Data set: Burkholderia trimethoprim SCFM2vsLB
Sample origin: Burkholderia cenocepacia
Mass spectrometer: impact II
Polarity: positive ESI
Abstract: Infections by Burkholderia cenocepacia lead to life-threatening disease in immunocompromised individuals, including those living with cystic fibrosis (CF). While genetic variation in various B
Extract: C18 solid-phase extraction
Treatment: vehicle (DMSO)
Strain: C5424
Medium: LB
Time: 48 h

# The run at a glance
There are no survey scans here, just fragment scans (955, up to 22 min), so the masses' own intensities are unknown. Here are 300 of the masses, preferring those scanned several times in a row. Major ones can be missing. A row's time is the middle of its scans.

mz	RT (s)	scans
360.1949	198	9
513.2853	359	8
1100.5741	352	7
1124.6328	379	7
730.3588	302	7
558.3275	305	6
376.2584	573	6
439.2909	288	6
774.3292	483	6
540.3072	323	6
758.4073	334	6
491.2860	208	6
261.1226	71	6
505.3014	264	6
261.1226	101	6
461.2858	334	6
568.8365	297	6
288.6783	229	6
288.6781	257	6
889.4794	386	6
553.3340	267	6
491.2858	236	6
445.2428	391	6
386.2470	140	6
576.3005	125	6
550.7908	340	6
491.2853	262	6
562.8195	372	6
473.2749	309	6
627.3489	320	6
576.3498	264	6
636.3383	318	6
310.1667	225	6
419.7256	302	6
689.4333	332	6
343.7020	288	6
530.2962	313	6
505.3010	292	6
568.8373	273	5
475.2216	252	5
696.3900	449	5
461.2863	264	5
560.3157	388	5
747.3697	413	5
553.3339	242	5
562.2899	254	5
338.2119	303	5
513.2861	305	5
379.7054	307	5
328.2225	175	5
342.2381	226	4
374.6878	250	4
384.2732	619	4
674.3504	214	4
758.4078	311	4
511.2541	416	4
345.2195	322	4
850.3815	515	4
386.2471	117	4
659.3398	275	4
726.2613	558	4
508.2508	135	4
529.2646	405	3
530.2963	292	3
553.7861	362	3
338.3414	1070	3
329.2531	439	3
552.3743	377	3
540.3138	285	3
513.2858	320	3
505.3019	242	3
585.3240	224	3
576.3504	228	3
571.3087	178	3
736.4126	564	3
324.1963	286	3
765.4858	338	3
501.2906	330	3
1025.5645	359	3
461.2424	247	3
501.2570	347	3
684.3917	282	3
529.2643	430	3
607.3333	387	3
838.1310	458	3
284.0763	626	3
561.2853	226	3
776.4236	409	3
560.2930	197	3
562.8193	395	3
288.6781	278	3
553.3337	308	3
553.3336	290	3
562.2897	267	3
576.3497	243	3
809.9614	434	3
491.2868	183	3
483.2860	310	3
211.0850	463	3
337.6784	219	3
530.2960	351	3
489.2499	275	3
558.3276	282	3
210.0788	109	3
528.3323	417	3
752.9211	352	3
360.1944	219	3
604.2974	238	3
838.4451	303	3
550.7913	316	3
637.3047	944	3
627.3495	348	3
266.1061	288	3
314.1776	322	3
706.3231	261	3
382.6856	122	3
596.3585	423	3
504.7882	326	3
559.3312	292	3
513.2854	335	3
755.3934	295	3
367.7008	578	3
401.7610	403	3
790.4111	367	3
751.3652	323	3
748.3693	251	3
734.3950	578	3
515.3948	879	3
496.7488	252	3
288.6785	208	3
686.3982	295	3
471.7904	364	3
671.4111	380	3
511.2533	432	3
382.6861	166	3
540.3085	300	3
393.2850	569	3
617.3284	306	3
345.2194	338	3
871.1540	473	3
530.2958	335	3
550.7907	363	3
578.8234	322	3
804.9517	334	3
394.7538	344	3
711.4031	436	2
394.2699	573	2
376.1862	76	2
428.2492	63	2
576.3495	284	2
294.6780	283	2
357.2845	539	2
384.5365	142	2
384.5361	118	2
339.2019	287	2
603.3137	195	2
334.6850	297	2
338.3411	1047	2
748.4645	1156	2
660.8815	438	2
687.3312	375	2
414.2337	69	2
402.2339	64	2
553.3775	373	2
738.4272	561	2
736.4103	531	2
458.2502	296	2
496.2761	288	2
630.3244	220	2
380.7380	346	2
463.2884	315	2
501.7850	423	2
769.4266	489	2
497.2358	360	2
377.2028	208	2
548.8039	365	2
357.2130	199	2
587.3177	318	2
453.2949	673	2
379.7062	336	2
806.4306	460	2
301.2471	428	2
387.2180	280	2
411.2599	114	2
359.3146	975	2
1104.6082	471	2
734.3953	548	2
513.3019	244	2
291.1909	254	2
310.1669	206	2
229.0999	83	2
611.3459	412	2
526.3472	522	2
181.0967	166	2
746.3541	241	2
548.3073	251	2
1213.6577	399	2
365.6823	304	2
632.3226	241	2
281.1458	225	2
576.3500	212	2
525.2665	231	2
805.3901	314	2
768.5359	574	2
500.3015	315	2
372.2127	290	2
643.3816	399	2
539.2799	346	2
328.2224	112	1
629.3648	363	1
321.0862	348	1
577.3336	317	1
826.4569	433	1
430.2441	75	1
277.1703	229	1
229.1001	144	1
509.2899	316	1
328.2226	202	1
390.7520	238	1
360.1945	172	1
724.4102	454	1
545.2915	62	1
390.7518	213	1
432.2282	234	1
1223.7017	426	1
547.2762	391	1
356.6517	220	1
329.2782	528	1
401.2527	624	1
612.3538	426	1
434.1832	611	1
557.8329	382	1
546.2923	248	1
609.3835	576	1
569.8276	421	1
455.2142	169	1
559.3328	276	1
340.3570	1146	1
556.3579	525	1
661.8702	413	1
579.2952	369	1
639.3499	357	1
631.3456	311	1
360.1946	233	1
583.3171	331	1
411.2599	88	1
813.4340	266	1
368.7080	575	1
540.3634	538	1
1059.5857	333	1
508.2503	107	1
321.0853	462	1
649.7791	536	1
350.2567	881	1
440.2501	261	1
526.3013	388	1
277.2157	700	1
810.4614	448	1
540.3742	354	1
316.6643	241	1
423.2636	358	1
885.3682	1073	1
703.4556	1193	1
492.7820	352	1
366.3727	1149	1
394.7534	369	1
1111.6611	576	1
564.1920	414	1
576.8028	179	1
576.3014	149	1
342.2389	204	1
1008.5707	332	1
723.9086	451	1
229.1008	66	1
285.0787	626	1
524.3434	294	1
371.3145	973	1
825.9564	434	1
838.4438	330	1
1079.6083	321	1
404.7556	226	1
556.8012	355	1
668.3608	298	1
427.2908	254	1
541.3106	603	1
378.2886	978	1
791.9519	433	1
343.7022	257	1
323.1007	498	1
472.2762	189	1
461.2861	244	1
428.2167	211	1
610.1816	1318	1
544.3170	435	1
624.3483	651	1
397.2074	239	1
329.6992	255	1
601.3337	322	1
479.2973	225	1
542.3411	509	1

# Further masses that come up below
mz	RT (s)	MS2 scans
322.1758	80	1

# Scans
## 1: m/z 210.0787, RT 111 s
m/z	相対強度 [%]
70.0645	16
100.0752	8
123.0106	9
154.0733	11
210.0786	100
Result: C7H15NO4S, seen as [M+H]+; assigned to 3[N-Morpholino]propane sulfonic acid, O=S(=O)(O)CCCN1CCOCC1. Confidence 0.93. Class: Oxazinanes.
Fragment ions:
- m/z 70.0645 C4H8N+
- m/z 100.0752 C5H10NO+ methylene-morpholinium
- m/z 123.0106 C3H7O3S+ (C4H9NO lost)
- m/z 210.0786 C7H16NO4S+ (precursor)
Ranked candidates for C7H15NO4S [M+H]+:
- 3[N-Morpholino]propane sulfonic acid, O=S(=O)(O)CCCN1CCOCC1 0.93
- something else 0.07

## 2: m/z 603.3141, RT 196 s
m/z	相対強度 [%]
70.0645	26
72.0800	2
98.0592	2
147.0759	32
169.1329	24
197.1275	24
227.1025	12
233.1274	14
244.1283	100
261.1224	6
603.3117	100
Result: Likely CC(C)C(N)C(=O)N1CCCC1C(=O)NC(Cc1ccc(O)cc1)C(=O)N1CCCC1C(=O)NC(CCC(N)=O)C(=O)O or a close isomer (C29H42N6O8, [M+H]+). Confidence 0.78. Class: Polypeptides.
Fragment ions:
- m/z 70.0645 C4H8N+
- m/z 147.0759 C5H11N2O3+
- m/z 169.1329 C9H17N2O+
- m/z 197.1275 C10H17N2O2+
- m/z 233.1274 C13H17N2O2+
- m/z 244.1283 C10H18N3O4+
- m/z 261.1224 C14H17N2O3+
- m/z 603.3117 C29H43N6O8+ (precursor)

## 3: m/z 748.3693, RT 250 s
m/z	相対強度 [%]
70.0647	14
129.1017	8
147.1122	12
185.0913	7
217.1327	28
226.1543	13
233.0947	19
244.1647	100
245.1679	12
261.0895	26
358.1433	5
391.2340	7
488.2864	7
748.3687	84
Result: Likely CSCCC(NC(=O)C(N)CCC(=O)O)C(=O)N1CCCC1C(=O)NC(Cc1ccccc1)C(=O)N1CCCC1C(=O)NC(CCCCN)C(=O)O or a close isomer (C35H53N7O9S, [M+H]+). Confidence 0.76.
Fragment ions:
- m/z 70.0647 C4H8N+
- m/z 129.1017 C6H13N2O+
- m/z 147.1122 C6H15N2O2+
- m/z 185.0913 C8H13N2O3+
- m/z 217.1327 C13H17N2O+
- m/z 226.1543 C11H20N3O2+
- m/z 244.1647 C11H22N3O3+
- m/z 748.3687 C35H54N7O9S+ (precursor)

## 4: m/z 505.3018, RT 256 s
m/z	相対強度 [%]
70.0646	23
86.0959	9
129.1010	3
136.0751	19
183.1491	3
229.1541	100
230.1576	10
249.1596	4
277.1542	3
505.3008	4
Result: Tentatively CCC(C)C(NC(=O)C1CCCN1C(=O)C(NC(=O)C(N)Cc1ccc(O)cc1)C(C)CC)C(=O)O or a related isomer (C26H40N4O6, [M+H]+). Confidence 0.53.
Fragment ions:
- m/z 70.0646 C4H8N+
- m/z 86.0959 C5H12N+
- m/z 136.0751 C8H10NO+
- m/z 229.1541 C11H21N2O3+
- m/z 249.1596 C14H21N2O2+
- m/z 505.3008 C26H41N4O6+ (precursor)

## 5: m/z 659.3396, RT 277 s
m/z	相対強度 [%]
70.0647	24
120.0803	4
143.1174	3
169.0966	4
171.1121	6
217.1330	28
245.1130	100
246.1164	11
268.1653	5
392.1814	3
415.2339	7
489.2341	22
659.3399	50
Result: Likely CC(NC(=O)C(N)C(C)C)C(=O)N1CCCC1C(=O)NC(Cc1ccccc1)C(=O)N1CCCC1C(=O)NC(CCC(=O)O)C(=O)O or a close isomer (C32H46N6O9, [M+H]+). Confidence 0.79. Class: Carboxylic acids and derivatives.
Fragment ions:
- m/z 70.0647 C4H8N+
- m/z 169.0966 C8H13N2O2+
- m/z 171.1121 C8H15N2O2+
- m/z 217.1330 C13H17N2O+
- m/z 659.3399 C32H47N6O9+ (precursor)

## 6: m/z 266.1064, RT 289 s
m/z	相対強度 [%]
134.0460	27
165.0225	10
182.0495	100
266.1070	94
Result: [M+H]+ of C11H15N5OS, probably CSc1nc(NCC=C(C)CO)c2[nH]cnc2n1. Confidence 0.73.
Fragment ions:
- m/z 134.0460 C5H4N5+
- m/z 165.0225 C6H5N4S+
- m/z 182.0495 C6H8N5S+ (C5H8O lost)
- m/z 266.1070 C11H16N5OS+ (precursor)
Ranked candidates for C11H15N5OS [M+H]+:
- CSc1nc(NCC=C(C)CO)c2[nH]cnc2n1 0.73
- something else 0.27

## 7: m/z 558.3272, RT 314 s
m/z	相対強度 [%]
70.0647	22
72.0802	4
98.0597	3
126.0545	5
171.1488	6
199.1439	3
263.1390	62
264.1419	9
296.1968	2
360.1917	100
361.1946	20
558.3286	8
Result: Likely CC(C)C(N)C(=O)NC(C(=O)N1CCCC1C(=O)N1CCCC1C(=O)NC(Cc1ccccc1)C(=O)O)C(C)C or a close isomer (C29H43N5O6, [M+H]+). Confidence 0.79. Class: Polypeptides.
Fragment ions:
- m/z 70.0647 C4H8N+
- m/z 126.0545 C6H8NO2+
- m/z 171.1488 C9H19N2O+
- m/z 360.1917 C19H26N3O4+
- m/z 558.3286 C29H44N5O6+ (precursor)

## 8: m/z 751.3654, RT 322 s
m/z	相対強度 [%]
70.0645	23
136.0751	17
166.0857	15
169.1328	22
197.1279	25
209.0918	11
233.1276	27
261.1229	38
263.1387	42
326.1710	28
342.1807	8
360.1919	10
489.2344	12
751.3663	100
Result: Likely CC(C)C(NC(=O)C1CCCN1C(=O)C(N)Cc1ccc(O)cc1)C(=O)NC(CCC(=O)O)C(=O)N1CCCC1C(=O)NC(Cc1ccccc1)C(=O)O or a close isomer (C38H50N6O10, [M+H]+). Confidence 0.71.
Fragment ions:
- m/z 70.0645 C4H8N+
- m/z 136.0751 C8H10NO+
- m/z 166.0857 C9H12NO2+
- m/z 169.1328 C9H17N2O+
- m/z 197.1279 C10H17N2O2+
- m/z 209.0918 C10H13N2O3+
- m/z 233.1276 C13H17N2O2+
- m/z 261.1229 C14H17N2O3+
- m/z 263.1387 C14H19N2O3+
- m/z 751.3663 C38H51N6O10+ (precursor)

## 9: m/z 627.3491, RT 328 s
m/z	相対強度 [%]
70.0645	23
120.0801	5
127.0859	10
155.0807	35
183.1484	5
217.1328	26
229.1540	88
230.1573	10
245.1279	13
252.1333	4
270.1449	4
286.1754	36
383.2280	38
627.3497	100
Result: Likely Isoleucine, L-prolyl-phenylalanyl-prolylglycyl-prolyl-, CCC(C)C(NC(=O)C1CCCN1C(=O)CNC(=O)C1CCCN1C(=O)C(Cc1ccccc1)NC(=O)C1CCCN1)C(=O)O or a close isomer (C32H46N6O7, [M+H]+). Confidence 0.71. Class: Polypeptides.
Fragment ions:
- m/z 70.0645 C4H8N+
- m/z 120.0801 C8H10N+
- m/z 127.0859 C6H11N2O+
- m/z 155.0807 C7H11N2O2+
- m/z 183.1484 C10H19N2O+
- m/z 217.1328 C13H17N2O+
- m/z 229.1540 C11H21N2O3+
- m/z 245.1279 C14H17N2O2+
- m/z 252.1333 C12H18N3O3+
- m/z 286.1754 C13H24N3O4+
- m/z 627.3497 C32H47N6O7+ (precursor)

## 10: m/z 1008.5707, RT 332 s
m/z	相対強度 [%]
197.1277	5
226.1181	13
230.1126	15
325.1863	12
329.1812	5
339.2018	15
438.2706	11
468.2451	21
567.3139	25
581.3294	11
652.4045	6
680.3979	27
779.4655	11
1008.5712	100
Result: Tentatively CCC(C)C(NC(=O)C(CCC(=O)O)NC(=O)C(CC(C)C)NC(=O)C(CCC(N)=O)NC(=O)C1CCCN1C(=O)C(N)C(C)C)C(=O)NC(C(=O)N1CCCC1C(=O)NC(CC(N)=O)C(=O)O)C(C)C or a related isomer (C46H77N11O14, [M+H]+). Confidence 0.51.
Fragment ions:
- m/z 197.1277 C10H17N2O2+
- m/z 226.1181 C10H16N3O3+
- m/z 1008.5712 C46H78N11O14+ (precursor)
Ranked candidates for C46H77N11O14 [M+H]+:
- CCC(C)C(NC(=O)C(CCC(=O)O)NC(=O)C(CC(C)C)NC(=O)C(CCC(N)=O)NC(=O)C1CCCN1C(=O)C(N)C(C)C)C(=O)NC(C(=O)N1CCCC1C(=O)NC(CC(N)=O)C(=O)O)C(C)C 0.26
- something else 0.74

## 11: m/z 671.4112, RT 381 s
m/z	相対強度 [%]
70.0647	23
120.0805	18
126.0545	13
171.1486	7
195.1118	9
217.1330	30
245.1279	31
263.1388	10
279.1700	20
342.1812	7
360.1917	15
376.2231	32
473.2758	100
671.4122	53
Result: Tentatively CC(C)CC(NC(=O)C(Cc1ccccc1)NC(=O)C1CCCN1C(=O)C1CCCN1C(=O)C(NC(=O)C(N)C(C)C)C(C)C)C(=O)O or a related isomer (C35H54N6O7, [M+H]+). Confidence 0.55. Class: Polypeptides.
Fragment ions:
- m/z 70.0647 C4H8N+
- m/z 120.0805 C8H10N+
- m/z 126.0545 C6H8NO2+
- m/z 171.1486 C9H19N2O+
- m/z 195.1118 C10H15N2O2+
- m/z 217.1330 C13H17N2O+
- m/z 245.1279 C14H17N2O2+
- m/z 473.2758 C25H37N4O5+
- m/z 671.4122 C35H55N6O7+ (precursor)

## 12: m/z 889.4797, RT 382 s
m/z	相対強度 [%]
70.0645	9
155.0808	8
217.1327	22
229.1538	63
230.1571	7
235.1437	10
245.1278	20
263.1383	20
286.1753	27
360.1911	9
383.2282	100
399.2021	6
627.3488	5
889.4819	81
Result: Tentatively CCC(C)C(NC(=O)C1CCCN1C(=O)CNC(=O)C1CCCN1C(=O)C(Cc1ccccc1)NC(=O)C1CCCN1C(=O)C(Cc1ccc(O)cc1)NC(=O)C(N)C(C)C)C(=O)O or a related isomer (C46H64N8O10, [M+H]+). Confidence 0.51. Class: Carboxylic acids and derivatives.
Fragment ions:
- m/z 70.0645 C4H8N+
- m/z 155.0808 C7H11N2O2+
- m/z 217.1327 C13H17N2O+
- m/z 229.1538 C11H21N2O3+
- m/z 235.1437 C13H19N2O2+
- m/z 263.1383 C14H19N2O3+
- m/z 889.4819 C46H65N8O10+ (precursor)
Ranked candidates for C46H64N8O10 [M+H]+:
- CCC(C)C(NC(=O)C1CCCN1C(=O)CNC(=O)C1CCCN1C(=O)C(Cc1ccccc1)NC(=O)C1CCCN1C(=O)C(Cc1ccc(O)cc1)NC(=O)C(N)C(C)C)C(=O)O 0.37
- CCC(C)C(NC(=O)C1CCCN1C(=O)CNC(=O)C1CCCN1C(=O)C(Cc1ccccc1)NC(=O)C1CCCN1C(=O)C(NC(=O)C(N)Cc1ccc(O)cc1)C(C)C)C(=O)O (in silico) 0.03
- something else 0.60

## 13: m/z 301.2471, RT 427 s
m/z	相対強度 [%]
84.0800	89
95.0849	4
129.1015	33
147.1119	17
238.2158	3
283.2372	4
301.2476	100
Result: Tentatively Lys-C10:0, CCCCCCCCCC(=O)NC(CCCCN)C(=O)O (C16H32N2O3, [M+H]+). Confidence 0.64.
Fragment ions:
- m/z 84.0800 C5H10N+
- m/z 95.0849 C7H11+
- m/z 129.1015 C6H13N2O+
- m/z 147.1119 C6H15N2O2+
- m/z 283.2372 C16H31N2O2+ (H2O lost)
- m/z 301.2476 C16H33N2O3+ (precursor)
Ranked candidates for C16H32N2O3 [M+H]+:
- Lys-C10:0, CCCCCCCCCC(=O)NC(CCCCN)C(=O)O 0.64
- something else 0.36

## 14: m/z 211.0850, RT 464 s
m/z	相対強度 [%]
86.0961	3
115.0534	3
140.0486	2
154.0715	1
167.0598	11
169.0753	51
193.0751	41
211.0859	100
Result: [M+H]+ of C13H10N2O, probably 1-acetyl beta carboline, CC(=O)c1nccc2c1[nH]c1ccccc12. Confidence 0.74.
Fragment ions:
- m/z 115.0534 C9H7+ (C4H4N2O lost)
- m/z 167.0598 C11H7N2+ (C2H4O lost)
- m/z 169.0753 C11H9N2+ (C2H2O lost)
- m/z 193.0751 C13H9N2+ (H2O lost)
- m/z 211.0859 C13H11N2O+ (precursor)
Ranked candidates for C13H10N2O [M+H]+:
- 1-acetyl beta carboline, CC(=O)c1nccc2c1[nH]c1ccccc12 0.74
- 1-(3H-benzo[e]benzimidazol-2-yl)ethanone, CC(=O)c1nc2c(ccc3ccccc32)[nH]1 0.05
- something else 0.21

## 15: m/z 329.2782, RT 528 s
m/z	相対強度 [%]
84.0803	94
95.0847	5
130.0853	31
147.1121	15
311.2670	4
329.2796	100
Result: Tentatively Lauroyl Lysine, CCCCCCCCCCCC(=O)NCCCCC(N)C(=O)O or a related isomer (C18H36N2O3, [M+H]+). Confidence 0.64. Class: Carboxylic acids and derivatives.
Fragment ions:
- m/z 84.0803 C5H10N+
- m/z 95.0847 C7H11+
- m/z 130.0853 C6H12NO2+
- m/z 147.1121 C6H15N2O2+
- m/z 329.2796 C18H37N2O3+ (precursor)

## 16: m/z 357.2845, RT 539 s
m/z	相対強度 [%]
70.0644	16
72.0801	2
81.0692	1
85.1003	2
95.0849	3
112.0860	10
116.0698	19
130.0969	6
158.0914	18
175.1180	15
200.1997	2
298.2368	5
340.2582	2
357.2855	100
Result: Level 3: C18H36N4O3 | [M+H]+ | Arg-C12:0 or isomer | NC(=N)NCCCC(NC(=O)CCCCCCCCCCC)C(=O)O The spectrum does not place double bonds or branches. Class: Carboxylic acids and derivatives.
Fragment ions:
- m/z 70.0644 C4H8N+
- m/z 72.0801 C4H10N+
- m/z 81.0692 C6H9+
- m/z 85.1003 C6H13+
- m/z 95.0849 C7H11+
- m/z 112.0860 C5H10N3+
- m/z 116.0698 C5H10NO2+
- m/z 130.0969 C5H12N3O+
- m/z 158.0914 C6H12N3O2+
- m/z 175.1180 C6H15N4O2+
- m/z 200.1997 C12H26NO+
- m/z 298.2368 C17H32NO3+ (CH5N3 lost)
- m/z 340.2582 C18H34N3O3+ (NH3 lost)
- m/z 357.2855 C18H37N4O3+ (precursor)

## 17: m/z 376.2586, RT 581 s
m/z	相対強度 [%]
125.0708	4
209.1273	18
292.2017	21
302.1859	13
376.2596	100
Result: [M+H]+ of C21H33N3O3, probably CC(C)(C)C(=O)Nc1cc(NC(=O)C(C)(C)C)cc(NC(=O)C(C)(C)C)c1. Confidence 0.72. Class: Benzene and substituted derivatives.
Fragment ions:
- m/z 125.0708 C6H9N2O+
- m/z 209.1273 C11H17N2O2+
- m/z 302.1859 C17H24N3O2+ (C4H10O lost)
- m/z 376.2596 C21H34N3O3+ (precursor)
Ranked candidates for C21H33N3O3 [M+H]+:
- CC(C)(C)C(=O)Nc1cc(NC(=O)C(C)(C)C)cc(NC(=O)C(C)(C)C)c1 0.72
- something else 0.28

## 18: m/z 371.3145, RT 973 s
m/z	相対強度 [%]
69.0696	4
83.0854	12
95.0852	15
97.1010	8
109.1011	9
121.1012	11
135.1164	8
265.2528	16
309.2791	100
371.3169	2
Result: Tentatively 2-(2-hydroxyethoxy)ethyl (Z)-octadec-9-enoate, CCCCCCCCC=CCCCCCCCC(=O)OCCOCCO or a related isomer (C22H42O4, [M+H]+). Confidence 0.56. Class: Fatty Acyls.
Fragment ions:
- m/z 69.0696 C5H9+
- m/z 83.0854 C6H11+
- m/z 95.0852 C7H11+
- m/z 97.1010 C7H13+
- m/z 109.1011 C8H13+
- m/z 121.1012 C9H13+
- m/z 135.1164 C10H15+
- m/z 265.2528 C18H33O+
- m/z 309.2791 C20H37O2+ (C2H6O2 lost)
- m/z 371.3169 C22H43O4+ (precursor)

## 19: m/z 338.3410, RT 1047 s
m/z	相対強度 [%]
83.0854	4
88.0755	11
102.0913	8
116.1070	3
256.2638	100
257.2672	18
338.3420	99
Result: Likely N-cyclohexylhexadecanamide, CCCCCCCCCCCCCCCC(=O)NC1CCCCC1 or a close isomer (C22H43NO, [M+H]+). Confidence 0.75. Class: Fatty Acyls.
Fragment ions:
- m/z 88.0755 C4H10NO+
- m/z 102.0913 C5H12NO+
- m/z 256.2638 C16H34NO+ (C6H10 lost)
- m/z 338.3420 C22H44NO+ (precursor)

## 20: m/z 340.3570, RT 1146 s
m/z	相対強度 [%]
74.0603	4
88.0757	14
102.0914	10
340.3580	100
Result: Tentatively Docosanamide, CCCCCCCCCCCCCCCCCCCCCC(N)=O or a related isomer (C22H45NO, [M+H]+). Confidence 0.69. Class: Fatty Acyls.
Fragment ions:
- m/z 74.0603 C3H8NO+
- m/z 88.0757 C4H10NO+
- m/z 102.0914 C5H12NO+
- m/z 340.3580 C22H46NO+ (precursor)

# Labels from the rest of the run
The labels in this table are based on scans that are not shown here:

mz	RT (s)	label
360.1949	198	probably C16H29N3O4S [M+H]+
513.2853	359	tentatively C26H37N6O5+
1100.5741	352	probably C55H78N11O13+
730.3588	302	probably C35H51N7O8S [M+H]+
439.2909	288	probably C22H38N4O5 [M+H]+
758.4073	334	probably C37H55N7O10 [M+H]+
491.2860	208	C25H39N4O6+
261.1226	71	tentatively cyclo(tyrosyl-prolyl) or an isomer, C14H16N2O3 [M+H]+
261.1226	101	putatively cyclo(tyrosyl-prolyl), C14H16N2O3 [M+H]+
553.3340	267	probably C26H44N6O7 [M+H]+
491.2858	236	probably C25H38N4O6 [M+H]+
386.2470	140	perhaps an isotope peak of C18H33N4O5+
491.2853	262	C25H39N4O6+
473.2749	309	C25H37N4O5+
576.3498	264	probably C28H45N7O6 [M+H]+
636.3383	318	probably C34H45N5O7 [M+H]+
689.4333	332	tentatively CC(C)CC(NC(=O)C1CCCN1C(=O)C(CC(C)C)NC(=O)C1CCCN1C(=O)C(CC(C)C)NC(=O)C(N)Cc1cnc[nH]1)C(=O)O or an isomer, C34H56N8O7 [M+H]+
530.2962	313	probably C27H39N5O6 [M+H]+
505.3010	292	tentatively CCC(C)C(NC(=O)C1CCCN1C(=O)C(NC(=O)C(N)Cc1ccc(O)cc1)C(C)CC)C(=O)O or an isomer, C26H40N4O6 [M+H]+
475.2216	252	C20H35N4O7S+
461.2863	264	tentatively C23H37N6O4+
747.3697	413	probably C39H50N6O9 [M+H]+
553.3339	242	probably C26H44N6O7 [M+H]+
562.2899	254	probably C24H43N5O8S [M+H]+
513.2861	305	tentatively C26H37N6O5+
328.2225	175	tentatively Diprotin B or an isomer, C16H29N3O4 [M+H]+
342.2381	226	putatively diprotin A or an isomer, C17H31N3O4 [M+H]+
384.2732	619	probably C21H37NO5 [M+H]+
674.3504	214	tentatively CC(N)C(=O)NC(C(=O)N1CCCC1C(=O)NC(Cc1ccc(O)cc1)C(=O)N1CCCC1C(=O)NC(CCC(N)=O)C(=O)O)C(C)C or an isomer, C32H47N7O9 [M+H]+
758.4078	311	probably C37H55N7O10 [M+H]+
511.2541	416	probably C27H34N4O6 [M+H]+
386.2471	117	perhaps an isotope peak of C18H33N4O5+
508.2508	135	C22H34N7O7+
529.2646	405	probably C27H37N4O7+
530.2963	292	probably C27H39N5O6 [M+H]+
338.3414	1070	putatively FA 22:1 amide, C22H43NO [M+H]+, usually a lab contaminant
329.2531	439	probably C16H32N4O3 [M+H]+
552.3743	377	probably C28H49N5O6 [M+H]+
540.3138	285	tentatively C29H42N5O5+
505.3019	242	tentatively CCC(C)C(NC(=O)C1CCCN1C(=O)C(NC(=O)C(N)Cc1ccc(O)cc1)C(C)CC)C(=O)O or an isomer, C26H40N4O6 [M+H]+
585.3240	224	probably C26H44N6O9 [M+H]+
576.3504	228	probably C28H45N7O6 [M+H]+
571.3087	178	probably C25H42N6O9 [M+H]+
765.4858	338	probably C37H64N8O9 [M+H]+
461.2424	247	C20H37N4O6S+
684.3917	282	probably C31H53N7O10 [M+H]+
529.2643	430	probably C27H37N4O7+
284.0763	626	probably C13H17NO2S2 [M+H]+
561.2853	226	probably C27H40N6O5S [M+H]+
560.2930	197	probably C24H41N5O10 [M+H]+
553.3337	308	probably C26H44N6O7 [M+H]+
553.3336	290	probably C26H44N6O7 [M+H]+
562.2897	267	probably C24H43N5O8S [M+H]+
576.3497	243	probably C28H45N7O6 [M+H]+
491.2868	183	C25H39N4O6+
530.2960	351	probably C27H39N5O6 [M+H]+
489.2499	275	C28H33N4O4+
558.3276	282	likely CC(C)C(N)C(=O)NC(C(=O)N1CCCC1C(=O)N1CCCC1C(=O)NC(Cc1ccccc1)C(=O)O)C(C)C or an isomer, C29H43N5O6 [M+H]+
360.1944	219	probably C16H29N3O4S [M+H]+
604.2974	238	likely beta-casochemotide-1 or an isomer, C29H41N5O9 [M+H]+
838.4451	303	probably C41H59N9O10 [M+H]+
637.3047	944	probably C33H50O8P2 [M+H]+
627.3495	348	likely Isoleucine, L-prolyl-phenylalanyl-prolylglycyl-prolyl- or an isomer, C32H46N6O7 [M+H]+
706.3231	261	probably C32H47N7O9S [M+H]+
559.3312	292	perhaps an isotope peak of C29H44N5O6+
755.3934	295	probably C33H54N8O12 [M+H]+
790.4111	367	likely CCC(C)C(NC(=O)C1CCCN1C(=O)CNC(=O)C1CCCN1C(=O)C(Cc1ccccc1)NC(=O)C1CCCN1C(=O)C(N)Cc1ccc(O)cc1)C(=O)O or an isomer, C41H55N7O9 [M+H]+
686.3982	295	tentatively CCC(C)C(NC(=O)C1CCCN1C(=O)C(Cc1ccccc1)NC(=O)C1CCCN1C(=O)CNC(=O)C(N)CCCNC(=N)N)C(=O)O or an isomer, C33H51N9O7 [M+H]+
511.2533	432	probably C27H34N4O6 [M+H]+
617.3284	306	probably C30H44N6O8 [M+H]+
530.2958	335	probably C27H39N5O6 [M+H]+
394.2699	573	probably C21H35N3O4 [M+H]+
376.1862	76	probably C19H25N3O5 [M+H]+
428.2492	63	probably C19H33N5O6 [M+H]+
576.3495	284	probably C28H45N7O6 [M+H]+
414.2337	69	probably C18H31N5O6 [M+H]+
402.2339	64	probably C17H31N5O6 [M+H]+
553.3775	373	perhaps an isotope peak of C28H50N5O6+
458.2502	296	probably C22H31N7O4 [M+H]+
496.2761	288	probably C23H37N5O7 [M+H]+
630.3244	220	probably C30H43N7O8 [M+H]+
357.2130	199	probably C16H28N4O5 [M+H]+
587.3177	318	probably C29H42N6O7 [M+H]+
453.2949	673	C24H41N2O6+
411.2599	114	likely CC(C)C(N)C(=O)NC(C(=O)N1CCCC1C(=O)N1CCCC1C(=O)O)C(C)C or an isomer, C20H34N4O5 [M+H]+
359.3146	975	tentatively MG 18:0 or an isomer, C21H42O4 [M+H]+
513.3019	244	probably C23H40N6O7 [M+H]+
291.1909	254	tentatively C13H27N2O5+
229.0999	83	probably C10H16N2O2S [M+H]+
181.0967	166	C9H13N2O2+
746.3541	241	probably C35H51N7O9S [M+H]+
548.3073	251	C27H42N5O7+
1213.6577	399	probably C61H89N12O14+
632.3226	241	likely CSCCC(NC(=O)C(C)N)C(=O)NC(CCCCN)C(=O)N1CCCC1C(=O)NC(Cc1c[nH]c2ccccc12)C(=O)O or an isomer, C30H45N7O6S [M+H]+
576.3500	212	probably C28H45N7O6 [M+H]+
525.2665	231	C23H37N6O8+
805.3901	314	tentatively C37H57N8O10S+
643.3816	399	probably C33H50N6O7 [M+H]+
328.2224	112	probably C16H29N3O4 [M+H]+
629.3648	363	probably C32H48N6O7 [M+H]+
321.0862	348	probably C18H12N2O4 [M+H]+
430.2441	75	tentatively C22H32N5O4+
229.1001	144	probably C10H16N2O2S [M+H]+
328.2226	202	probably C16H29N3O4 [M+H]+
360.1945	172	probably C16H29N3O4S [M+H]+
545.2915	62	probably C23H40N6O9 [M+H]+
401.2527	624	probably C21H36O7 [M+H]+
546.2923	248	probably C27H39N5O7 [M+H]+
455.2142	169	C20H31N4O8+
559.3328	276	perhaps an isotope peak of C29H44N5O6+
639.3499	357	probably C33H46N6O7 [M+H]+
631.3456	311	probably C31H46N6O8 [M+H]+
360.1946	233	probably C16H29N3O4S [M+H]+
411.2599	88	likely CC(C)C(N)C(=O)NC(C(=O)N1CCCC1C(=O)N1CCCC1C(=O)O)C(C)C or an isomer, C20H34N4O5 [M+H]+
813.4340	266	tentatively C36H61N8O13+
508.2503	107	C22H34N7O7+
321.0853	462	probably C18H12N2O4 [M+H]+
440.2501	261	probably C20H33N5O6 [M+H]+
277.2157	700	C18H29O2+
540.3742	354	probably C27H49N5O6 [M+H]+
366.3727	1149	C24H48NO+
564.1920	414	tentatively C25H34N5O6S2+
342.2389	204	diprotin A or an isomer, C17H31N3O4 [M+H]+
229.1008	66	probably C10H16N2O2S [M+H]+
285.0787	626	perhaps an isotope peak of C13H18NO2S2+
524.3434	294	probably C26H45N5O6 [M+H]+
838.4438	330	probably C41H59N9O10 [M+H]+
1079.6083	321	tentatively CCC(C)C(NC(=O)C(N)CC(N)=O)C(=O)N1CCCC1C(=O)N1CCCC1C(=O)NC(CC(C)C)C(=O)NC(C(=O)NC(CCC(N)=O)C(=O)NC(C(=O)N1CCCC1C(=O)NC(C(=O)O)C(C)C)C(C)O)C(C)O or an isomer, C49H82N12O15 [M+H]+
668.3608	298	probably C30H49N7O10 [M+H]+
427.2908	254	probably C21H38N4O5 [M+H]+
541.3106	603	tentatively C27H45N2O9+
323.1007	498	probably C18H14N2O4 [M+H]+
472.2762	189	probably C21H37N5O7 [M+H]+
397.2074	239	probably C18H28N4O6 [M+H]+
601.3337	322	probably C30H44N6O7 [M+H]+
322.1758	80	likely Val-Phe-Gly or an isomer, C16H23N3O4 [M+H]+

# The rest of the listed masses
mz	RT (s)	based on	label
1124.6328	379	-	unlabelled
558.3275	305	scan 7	likely CC(C)C(N)C(=O)NC(C(=O)N1CCCC1C(=O)N1CCCC1C(=O)NC(Cc1ccccc1)C(=O)O)C(C)C or an isomer, C29H43N5O6 [M+H]+
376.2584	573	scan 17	likely CC(C)(C)C(=O)Nc1cc(NC(=O)C(C)(C)C)cc(NC(=O)C(C)(C)C)c1, C21H33N3O3 [M+H]+, usually a lab contaminant
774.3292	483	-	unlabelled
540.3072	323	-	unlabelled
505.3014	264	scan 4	tentatively CCC(C)C(NC(=O)C1CCCN1C(=O)C(NC(=O)C(N)Cc1ccc(O)cc1)C(C)CC)C(=O)O or an isomer, C26H40N4O6 [M+H]+
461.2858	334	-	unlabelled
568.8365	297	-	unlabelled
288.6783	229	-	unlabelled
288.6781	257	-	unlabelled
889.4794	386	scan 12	tentatively CCC(C)C(NC(=O)C1CCCN1C(=O)CNC(=O)C1CCCN1C(=O)C(Cc1ccccc1)NC(=O)C1CCCN1C(=O)C(Cc1ccc(O)cc1)NC(=O)C(N)C(C)C)C(=O)O or an isomer, C46H64N8O10 [M+H]+
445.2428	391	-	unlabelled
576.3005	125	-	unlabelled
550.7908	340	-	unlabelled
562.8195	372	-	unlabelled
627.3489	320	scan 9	likely Isoleucine, L-prolyl-phenylalanyl-prolylglycyl-prolyl- or an isomer, C32H46N6O7 [M+H]+
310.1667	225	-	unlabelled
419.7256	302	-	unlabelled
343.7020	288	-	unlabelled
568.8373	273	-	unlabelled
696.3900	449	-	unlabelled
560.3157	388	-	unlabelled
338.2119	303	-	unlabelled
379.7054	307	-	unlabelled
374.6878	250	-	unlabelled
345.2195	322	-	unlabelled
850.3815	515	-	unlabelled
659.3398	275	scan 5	likely CC(NC(=O)C(N)C(C)C)C(=O)N1CCCC1C(=O)NC(Cc1ccccc1)C(=O)N1CCCC1C(=O)NC(CCC(=O)O)C(=O)O or an isomer, C32H46N6O9 [M+H]+
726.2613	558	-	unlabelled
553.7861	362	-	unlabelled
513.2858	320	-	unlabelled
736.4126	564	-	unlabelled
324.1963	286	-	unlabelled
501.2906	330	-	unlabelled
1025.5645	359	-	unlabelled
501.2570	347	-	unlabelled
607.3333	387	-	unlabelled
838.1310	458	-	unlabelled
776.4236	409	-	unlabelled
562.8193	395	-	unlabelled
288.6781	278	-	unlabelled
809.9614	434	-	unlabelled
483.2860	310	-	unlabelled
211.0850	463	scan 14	likely 1-acetyl beta carboline, C13H10N2O [M+H]+
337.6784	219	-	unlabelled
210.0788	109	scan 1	3[N-Morpholino]propane sulfonic acid, C7H15NO4S [M+H]+, usually a lab contaminant
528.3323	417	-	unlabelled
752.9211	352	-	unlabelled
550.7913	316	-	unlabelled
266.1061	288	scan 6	likely CSc1nc(NCC=C(C)CO)c2[nH]cnc2n1, C11H15N5OS [M+H]+
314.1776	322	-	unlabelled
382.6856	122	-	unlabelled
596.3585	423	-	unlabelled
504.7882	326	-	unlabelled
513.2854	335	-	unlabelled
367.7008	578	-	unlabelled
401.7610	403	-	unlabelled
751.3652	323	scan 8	likely CC(C)C(NC(=O)C1CCCN1C(=O)C(N)Cc1ccc(O)cc1)C(=O)NC(CCC(=O)O)C(=O)N1CCCC1C(=O)NC(Cc1ccccc1)C(=O)O or an isomer, C38H50N6O10 [M+H]+
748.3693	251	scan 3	likely CSCCC(NC(=O)C(N)CCC(=O)O)C(=O)N1CCCC1C(=O)NC(Cc1ccccc1)C(=O)N1CCCC1C(=O)NC(CCCCN)C(=O)O or an isomer, C35H53N7O9S [M+H]+
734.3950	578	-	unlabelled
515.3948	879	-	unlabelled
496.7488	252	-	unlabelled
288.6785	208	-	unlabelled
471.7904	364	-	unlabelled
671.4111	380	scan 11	tentatively CC(C)CC(NC(=O)C(Cc1ccccc1)NC(=O)C1CCCN1C(=O)C1CCCN1C(=O)C(NC(=O)C(N)C(C)C)C(C)C)C(=O)O or an isomer, C35H54N6O7 [M+H]+
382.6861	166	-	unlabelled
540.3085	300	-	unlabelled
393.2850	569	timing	probably [M+NH4]+ of the molecule that gives 376.2584 (C21H33N3O3), usually a lab contaminant
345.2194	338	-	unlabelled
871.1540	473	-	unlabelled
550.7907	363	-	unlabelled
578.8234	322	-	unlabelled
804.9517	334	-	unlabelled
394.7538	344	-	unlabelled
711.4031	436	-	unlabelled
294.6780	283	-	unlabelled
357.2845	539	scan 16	tentatively Arg-C12:0 or an isomer, C18H36N4O3 [M+H]+
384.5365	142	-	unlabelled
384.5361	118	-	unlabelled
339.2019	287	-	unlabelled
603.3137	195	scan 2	likely CC(C)C(N)C(=O)N1CCCC1C(=O)NC(Cc1ccc(O)cc1)C(=O)N1CCCC1C(=O)NC(CCC(N)=O)C(=O)O or an isomer, C29H42N6O8 [M+H]+
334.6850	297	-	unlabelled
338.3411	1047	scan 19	likely N-cyclohexylhexadecanamide or an isomer, C22H43NO [M+H]+, usually a lab contaminant
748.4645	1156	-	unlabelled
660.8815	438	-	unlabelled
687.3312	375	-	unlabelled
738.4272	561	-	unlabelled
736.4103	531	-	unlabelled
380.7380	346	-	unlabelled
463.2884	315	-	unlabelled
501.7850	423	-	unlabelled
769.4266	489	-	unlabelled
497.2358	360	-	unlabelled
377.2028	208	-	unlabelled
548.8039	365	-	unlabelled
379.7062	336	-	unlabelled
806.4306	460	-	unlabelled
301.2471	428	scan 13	tentatively Lys-C10:0, C16H32N2O3 [M+H]+
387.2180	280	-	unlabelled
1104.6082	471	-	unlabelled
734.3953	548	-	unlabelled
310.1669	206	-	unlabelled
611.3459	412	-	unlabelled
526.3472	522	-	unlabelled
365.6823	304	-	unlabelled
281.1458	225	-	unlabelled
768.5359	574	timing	probably [2M+NH4]+ of the molecule that gives 376.2584 (C21H33N3O3), usually a lab contaminant
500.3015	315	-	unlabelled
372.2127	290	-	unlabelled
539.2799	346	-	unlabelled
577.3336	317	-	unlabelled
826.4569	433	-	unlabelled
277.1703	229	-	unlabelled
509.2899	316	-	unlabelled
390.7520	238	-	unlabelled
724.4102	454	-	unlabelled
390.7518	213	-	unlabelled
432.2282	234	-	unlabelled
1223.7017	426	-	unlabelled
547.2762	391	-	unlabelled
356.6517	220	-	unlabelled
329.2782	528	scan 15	tentatively Lauroyl Lysine or an isomer, C18H36N2O3 [M+H]+
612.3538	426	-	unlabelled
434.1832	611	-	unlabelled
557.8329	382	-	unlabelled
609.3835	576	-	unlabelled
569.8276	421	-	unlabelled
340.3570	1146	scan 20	tentatively Docosanamide or an isomer, C22H45NO [M+H]+, usually a lab contaminant
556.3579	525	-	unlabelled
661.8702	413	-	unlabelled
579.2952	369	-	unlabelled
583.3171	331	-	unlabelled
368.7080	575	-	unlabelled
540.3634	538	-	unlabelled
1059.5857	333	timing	probably [2M+H]+ of the molecule that gives 530.2958 (C27H39N5O6)
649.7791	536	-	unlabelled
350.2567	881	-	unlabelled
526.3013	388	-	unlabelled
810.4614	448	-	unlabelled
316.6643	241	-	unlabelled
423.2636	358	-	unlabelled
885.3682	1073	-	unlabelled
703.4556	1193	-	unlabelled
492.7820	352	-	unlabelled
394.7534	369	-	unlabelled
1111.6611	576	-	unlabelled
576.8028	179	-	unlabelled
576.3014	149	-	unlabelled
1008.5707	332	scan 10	tentatively CCC(C)C(NC(=O)C(CCC(=O)O)NC(=O)C(CC(C)C)NC(=O)C(CCC(N)=O)NC(=O)C1CCCN1C(=O)C(N)C(C)C)C(=O)NC(C(=O)N1CCCC1C(=O)NC(CC(N)=O)C(=O)O)C(C)C or an isomer, C46H77N11O14 [M+H]+
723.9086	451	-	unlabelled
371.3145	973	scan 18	tentatively 2-(2-hydroxyethoxy)ethyl (Z)-octadec-9-enoate or an isomer, C22H42O4 [M+H]+, usually a lab contaminant
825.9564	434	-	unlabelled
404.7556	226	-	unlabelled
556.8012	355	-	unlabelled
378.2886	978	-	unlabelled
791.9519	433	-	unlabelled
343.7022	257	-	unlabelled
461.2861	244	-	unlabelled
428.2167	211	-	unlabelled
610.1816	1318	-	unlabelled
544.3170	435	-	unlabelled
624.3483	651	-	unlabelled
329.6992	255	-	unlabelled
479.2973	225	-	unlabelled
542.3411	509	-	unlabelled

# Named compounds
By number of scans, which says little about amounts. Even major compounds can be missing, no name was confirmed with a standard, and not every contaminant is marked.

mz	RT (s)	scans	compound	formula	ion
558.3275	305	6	likely CC(C)C(N)C(=O)NC(C(=O)N1CCCC1C(=O)N1CCCC1C(=O)NC(Cc1ccccc1)C(=O)O)C(C)C or an isomer	C29H43N5O6	[M+H]+
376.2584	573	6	likely CC(C)(C)C(=O)Nc1cc(NC(=O)C(C)(C)C)cc(NC(=O)C(C)(C)C)c1, usually a lab contaminant	C21H33N3O3	[M+H]+
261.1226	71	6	tentatively cyclo(tyrosyl-prolyl) or an isomer	C14H16N2O3	[M+H]+
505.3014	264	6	tentatively CCC(C)C(NC(=O)C1CCCN1C(=O)C(NC(=O)C(N)Cc1ccc(O)cc1)C(C)CC)C(=O)O or an isomer	C26H40N4O6	[M+H]+
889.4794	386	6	tentatively CCC(C)C(NC(=O)C1CCCN1C(=O)CNC(=O)C1CCCN1C(=O)C(Cc1ccccc1)NC(=O)C1CCCN1C(=O)C(Cc1ccc(O)cc1)NC(=O)C(N)C(C)C)C(=O)O or an isomer	C46H64N8O10	[M+H]+
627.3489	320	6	likely Isoleucine, L-prolyl-phenylalanyl-prolylglycyl-prolyl- or an isomer	C32H46N6O7	[M+H]+
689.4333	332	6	tentatively CC(C)CC(NC(=O)C1CCCN1C(=O)C(CC(C)C)NC(=O)C1CCCN1C(=O)C(CC(C)C)NC(=O)C(N)Cc1cnc[nH]1)C(=O)O or an isomer	C34H56N8O7	[M+H]+
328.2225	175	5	tentatively Diprotin B or an isomer	C16H29N3O4	[M+H]+
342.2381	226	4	putatively diprotin A or an isomer	C17H31N3O4	[M+H]+
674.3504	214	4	tentatively CC(N)C(=O)NC(C(=O)N1CCCC1C(=O)NC(Cc1ccc(O)cc1)C(=O)N1CCCC1C(=O)NC(CCC(N)=O)C(=O)O)C(C)C or an isomer	C32H47N7O9	[M+H]+
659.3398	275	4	likely CC(NC(=O)C(N)C(C)C)C(=O)N1CCCC1C(=O)NC(Cc1ccccc1)C(=O)N1CCCC1C(=O)NC(CCC(=O)O)C(=O)O or an isomer	C32H46N6O9	[M+H]+
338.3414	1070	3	putatively FA 22:1 amide, usually a lab contaminant	C22H43NO	[M+H]+
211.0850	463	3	likely 1-acetyl beta carboline	C13H10N2O	[M+H]+
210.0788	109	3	3[N-Morpholino]propane sulfonic acid, usually a lab contaminant	C7H15NO4S	[M+H]+
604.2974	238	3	likely beta-casochemotide-1 or an isomer	C29H41N5O9	[M+H]+
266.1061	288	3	likely CSc1nc(NCC=C(C)CO)c2[nH]cnc2n1	C11H15N5OS	[M+H]+
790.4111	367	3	likely CCC(C)C(NC(=O)C1CCCN1C(=O)CNC(=O)C1CCCN1C(=O)C(Cc1ccccc1)NC(=O)C1CCCN1C(=O)C(N)Cc1ccc(O)cc1)C(=O)O or an isomer	C41H55N7O9	[M+H]+
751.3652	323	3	likely CC(C)C(NC(=O)C1CCCN1C(=O)C(N)Cc1ccc(O)cc1)C(=O)NC(CCC(=O)O)C(=O)N1CCCC1C(=O)NC(Cc1ccccc1)C(=O)O or an isomer	C38H50N6O10	[M+H]+
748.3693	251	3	likely CSCCC(NC(=O)C(N)CCC(=O)O)C(=O)N1CCCC1C(=O)NC(Cc1ccccc1)C(=O)N1CCCC1C(=O)NC(CCCCN)C(=O)O or an isomer	C35H53N7O9S	[M+H]+
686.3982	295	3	tentatively CCC(C)C(NC(=O)C1CCCN1C(=O)C(Cc1ccccc1)NC(=O)C1CCCN1C(=O)CNC(=O)C(N)CCCNC(=N)N)C(=O)O or an isomer	C33H51N9O7	[M+H]+
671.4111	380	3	tentatively CC(C)CC(NC(=O)C(Cc1ccccc1)NC(=O)C1CCCN1C(=O)C1CCCN1C(=O)C(NC(=O)C(N)C(C)C)C(C)C)C(=O)O or an isomer	C35H54N6O7	[M+H]+
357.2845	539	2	tentatively Arg-C12:0 or an isomer	C18H36N4O3	[M+H]+
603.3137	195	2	likely CC(C)C(N)C(=O)N1CCCC1C(=O)NC(Cc1ccc(O)cc1)C(=O)N1CCCC1C(=O)NC(CCC(N)=O)C(=O)O or an isomer	C29H42N6O8	[M+H]+
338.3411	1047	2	likely N-cyclohexylhexadecanamide or an isomer, usually a lab contaminant	C22H43NO	[M+H]+
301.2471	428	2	tentatively Lys-C10:0	C16H32N2O3	[M+H]+
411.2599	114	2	likely CC(C)C(N)C(=O)NC(C(=O)N1CCCC1C(=O)N1CCCC1C(=O)O)C(C)C or an isomer	C20H34N4O5	[M+H]+
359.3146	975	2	tentatively MG 18:0 or an isomer	C21H42O4	[M+H]+
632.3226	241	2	likely CSCCC(NC(=O)C(C)N)C(=O)NC(CCCCN)C(=O)N1CCCC1C(=O)NC(Cc1c[nH]c2ccccc12)C(=O)O or an isomer	C30H45N7O6S	[M+H]+
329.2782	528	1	tentatively Lauroyl Lysine or an isomer	C18H36N2O3	[M+H]+
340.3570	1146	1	tentatively Docosanamide or an isomer, usually a lab contaminant	C22H45NO	[M+H]+
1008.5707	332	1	tentatively CCC(C)C(NC(=O)C(CCC(=O)O)NC(=O)C(CC(C)C)NC(=O)C(CCC(N)=O)NC(=O)C1CCCN1C(=O)C(N)C(C)C)C(=O)NC(C(=O)N1CCCC1C(=O)NC(CC(N)=O)C(=O)O)C(C)C or an isomer	C46H77N11O14	[M+H]+
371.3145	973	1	tentatively 2-(2-hydroxyethoxy)ethyl (Z)-octadec-9-enoate or an isomer, usually a lab contaminant	C22H42O4	[M+H]+
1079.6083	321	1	tentatively CCC(C)C(NC(=O)C(N)CC(N)=O)C(=O)N1CCCC1C(=O)N1CCCC1C(=O)NC(CC(C)C)C(=O)NC(C(=O)NC(CCC(N)=O)C(=O)NC(C(=O)N1CCCC1C(=O)NC(C(=O)O)C(C)C)C(C)O)C(C)O or an isomer	C49H82N12O15	[M+H]+
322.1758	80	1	likely Val-Phe-Gly or an isomer	C16H23N3O4	[M+H]+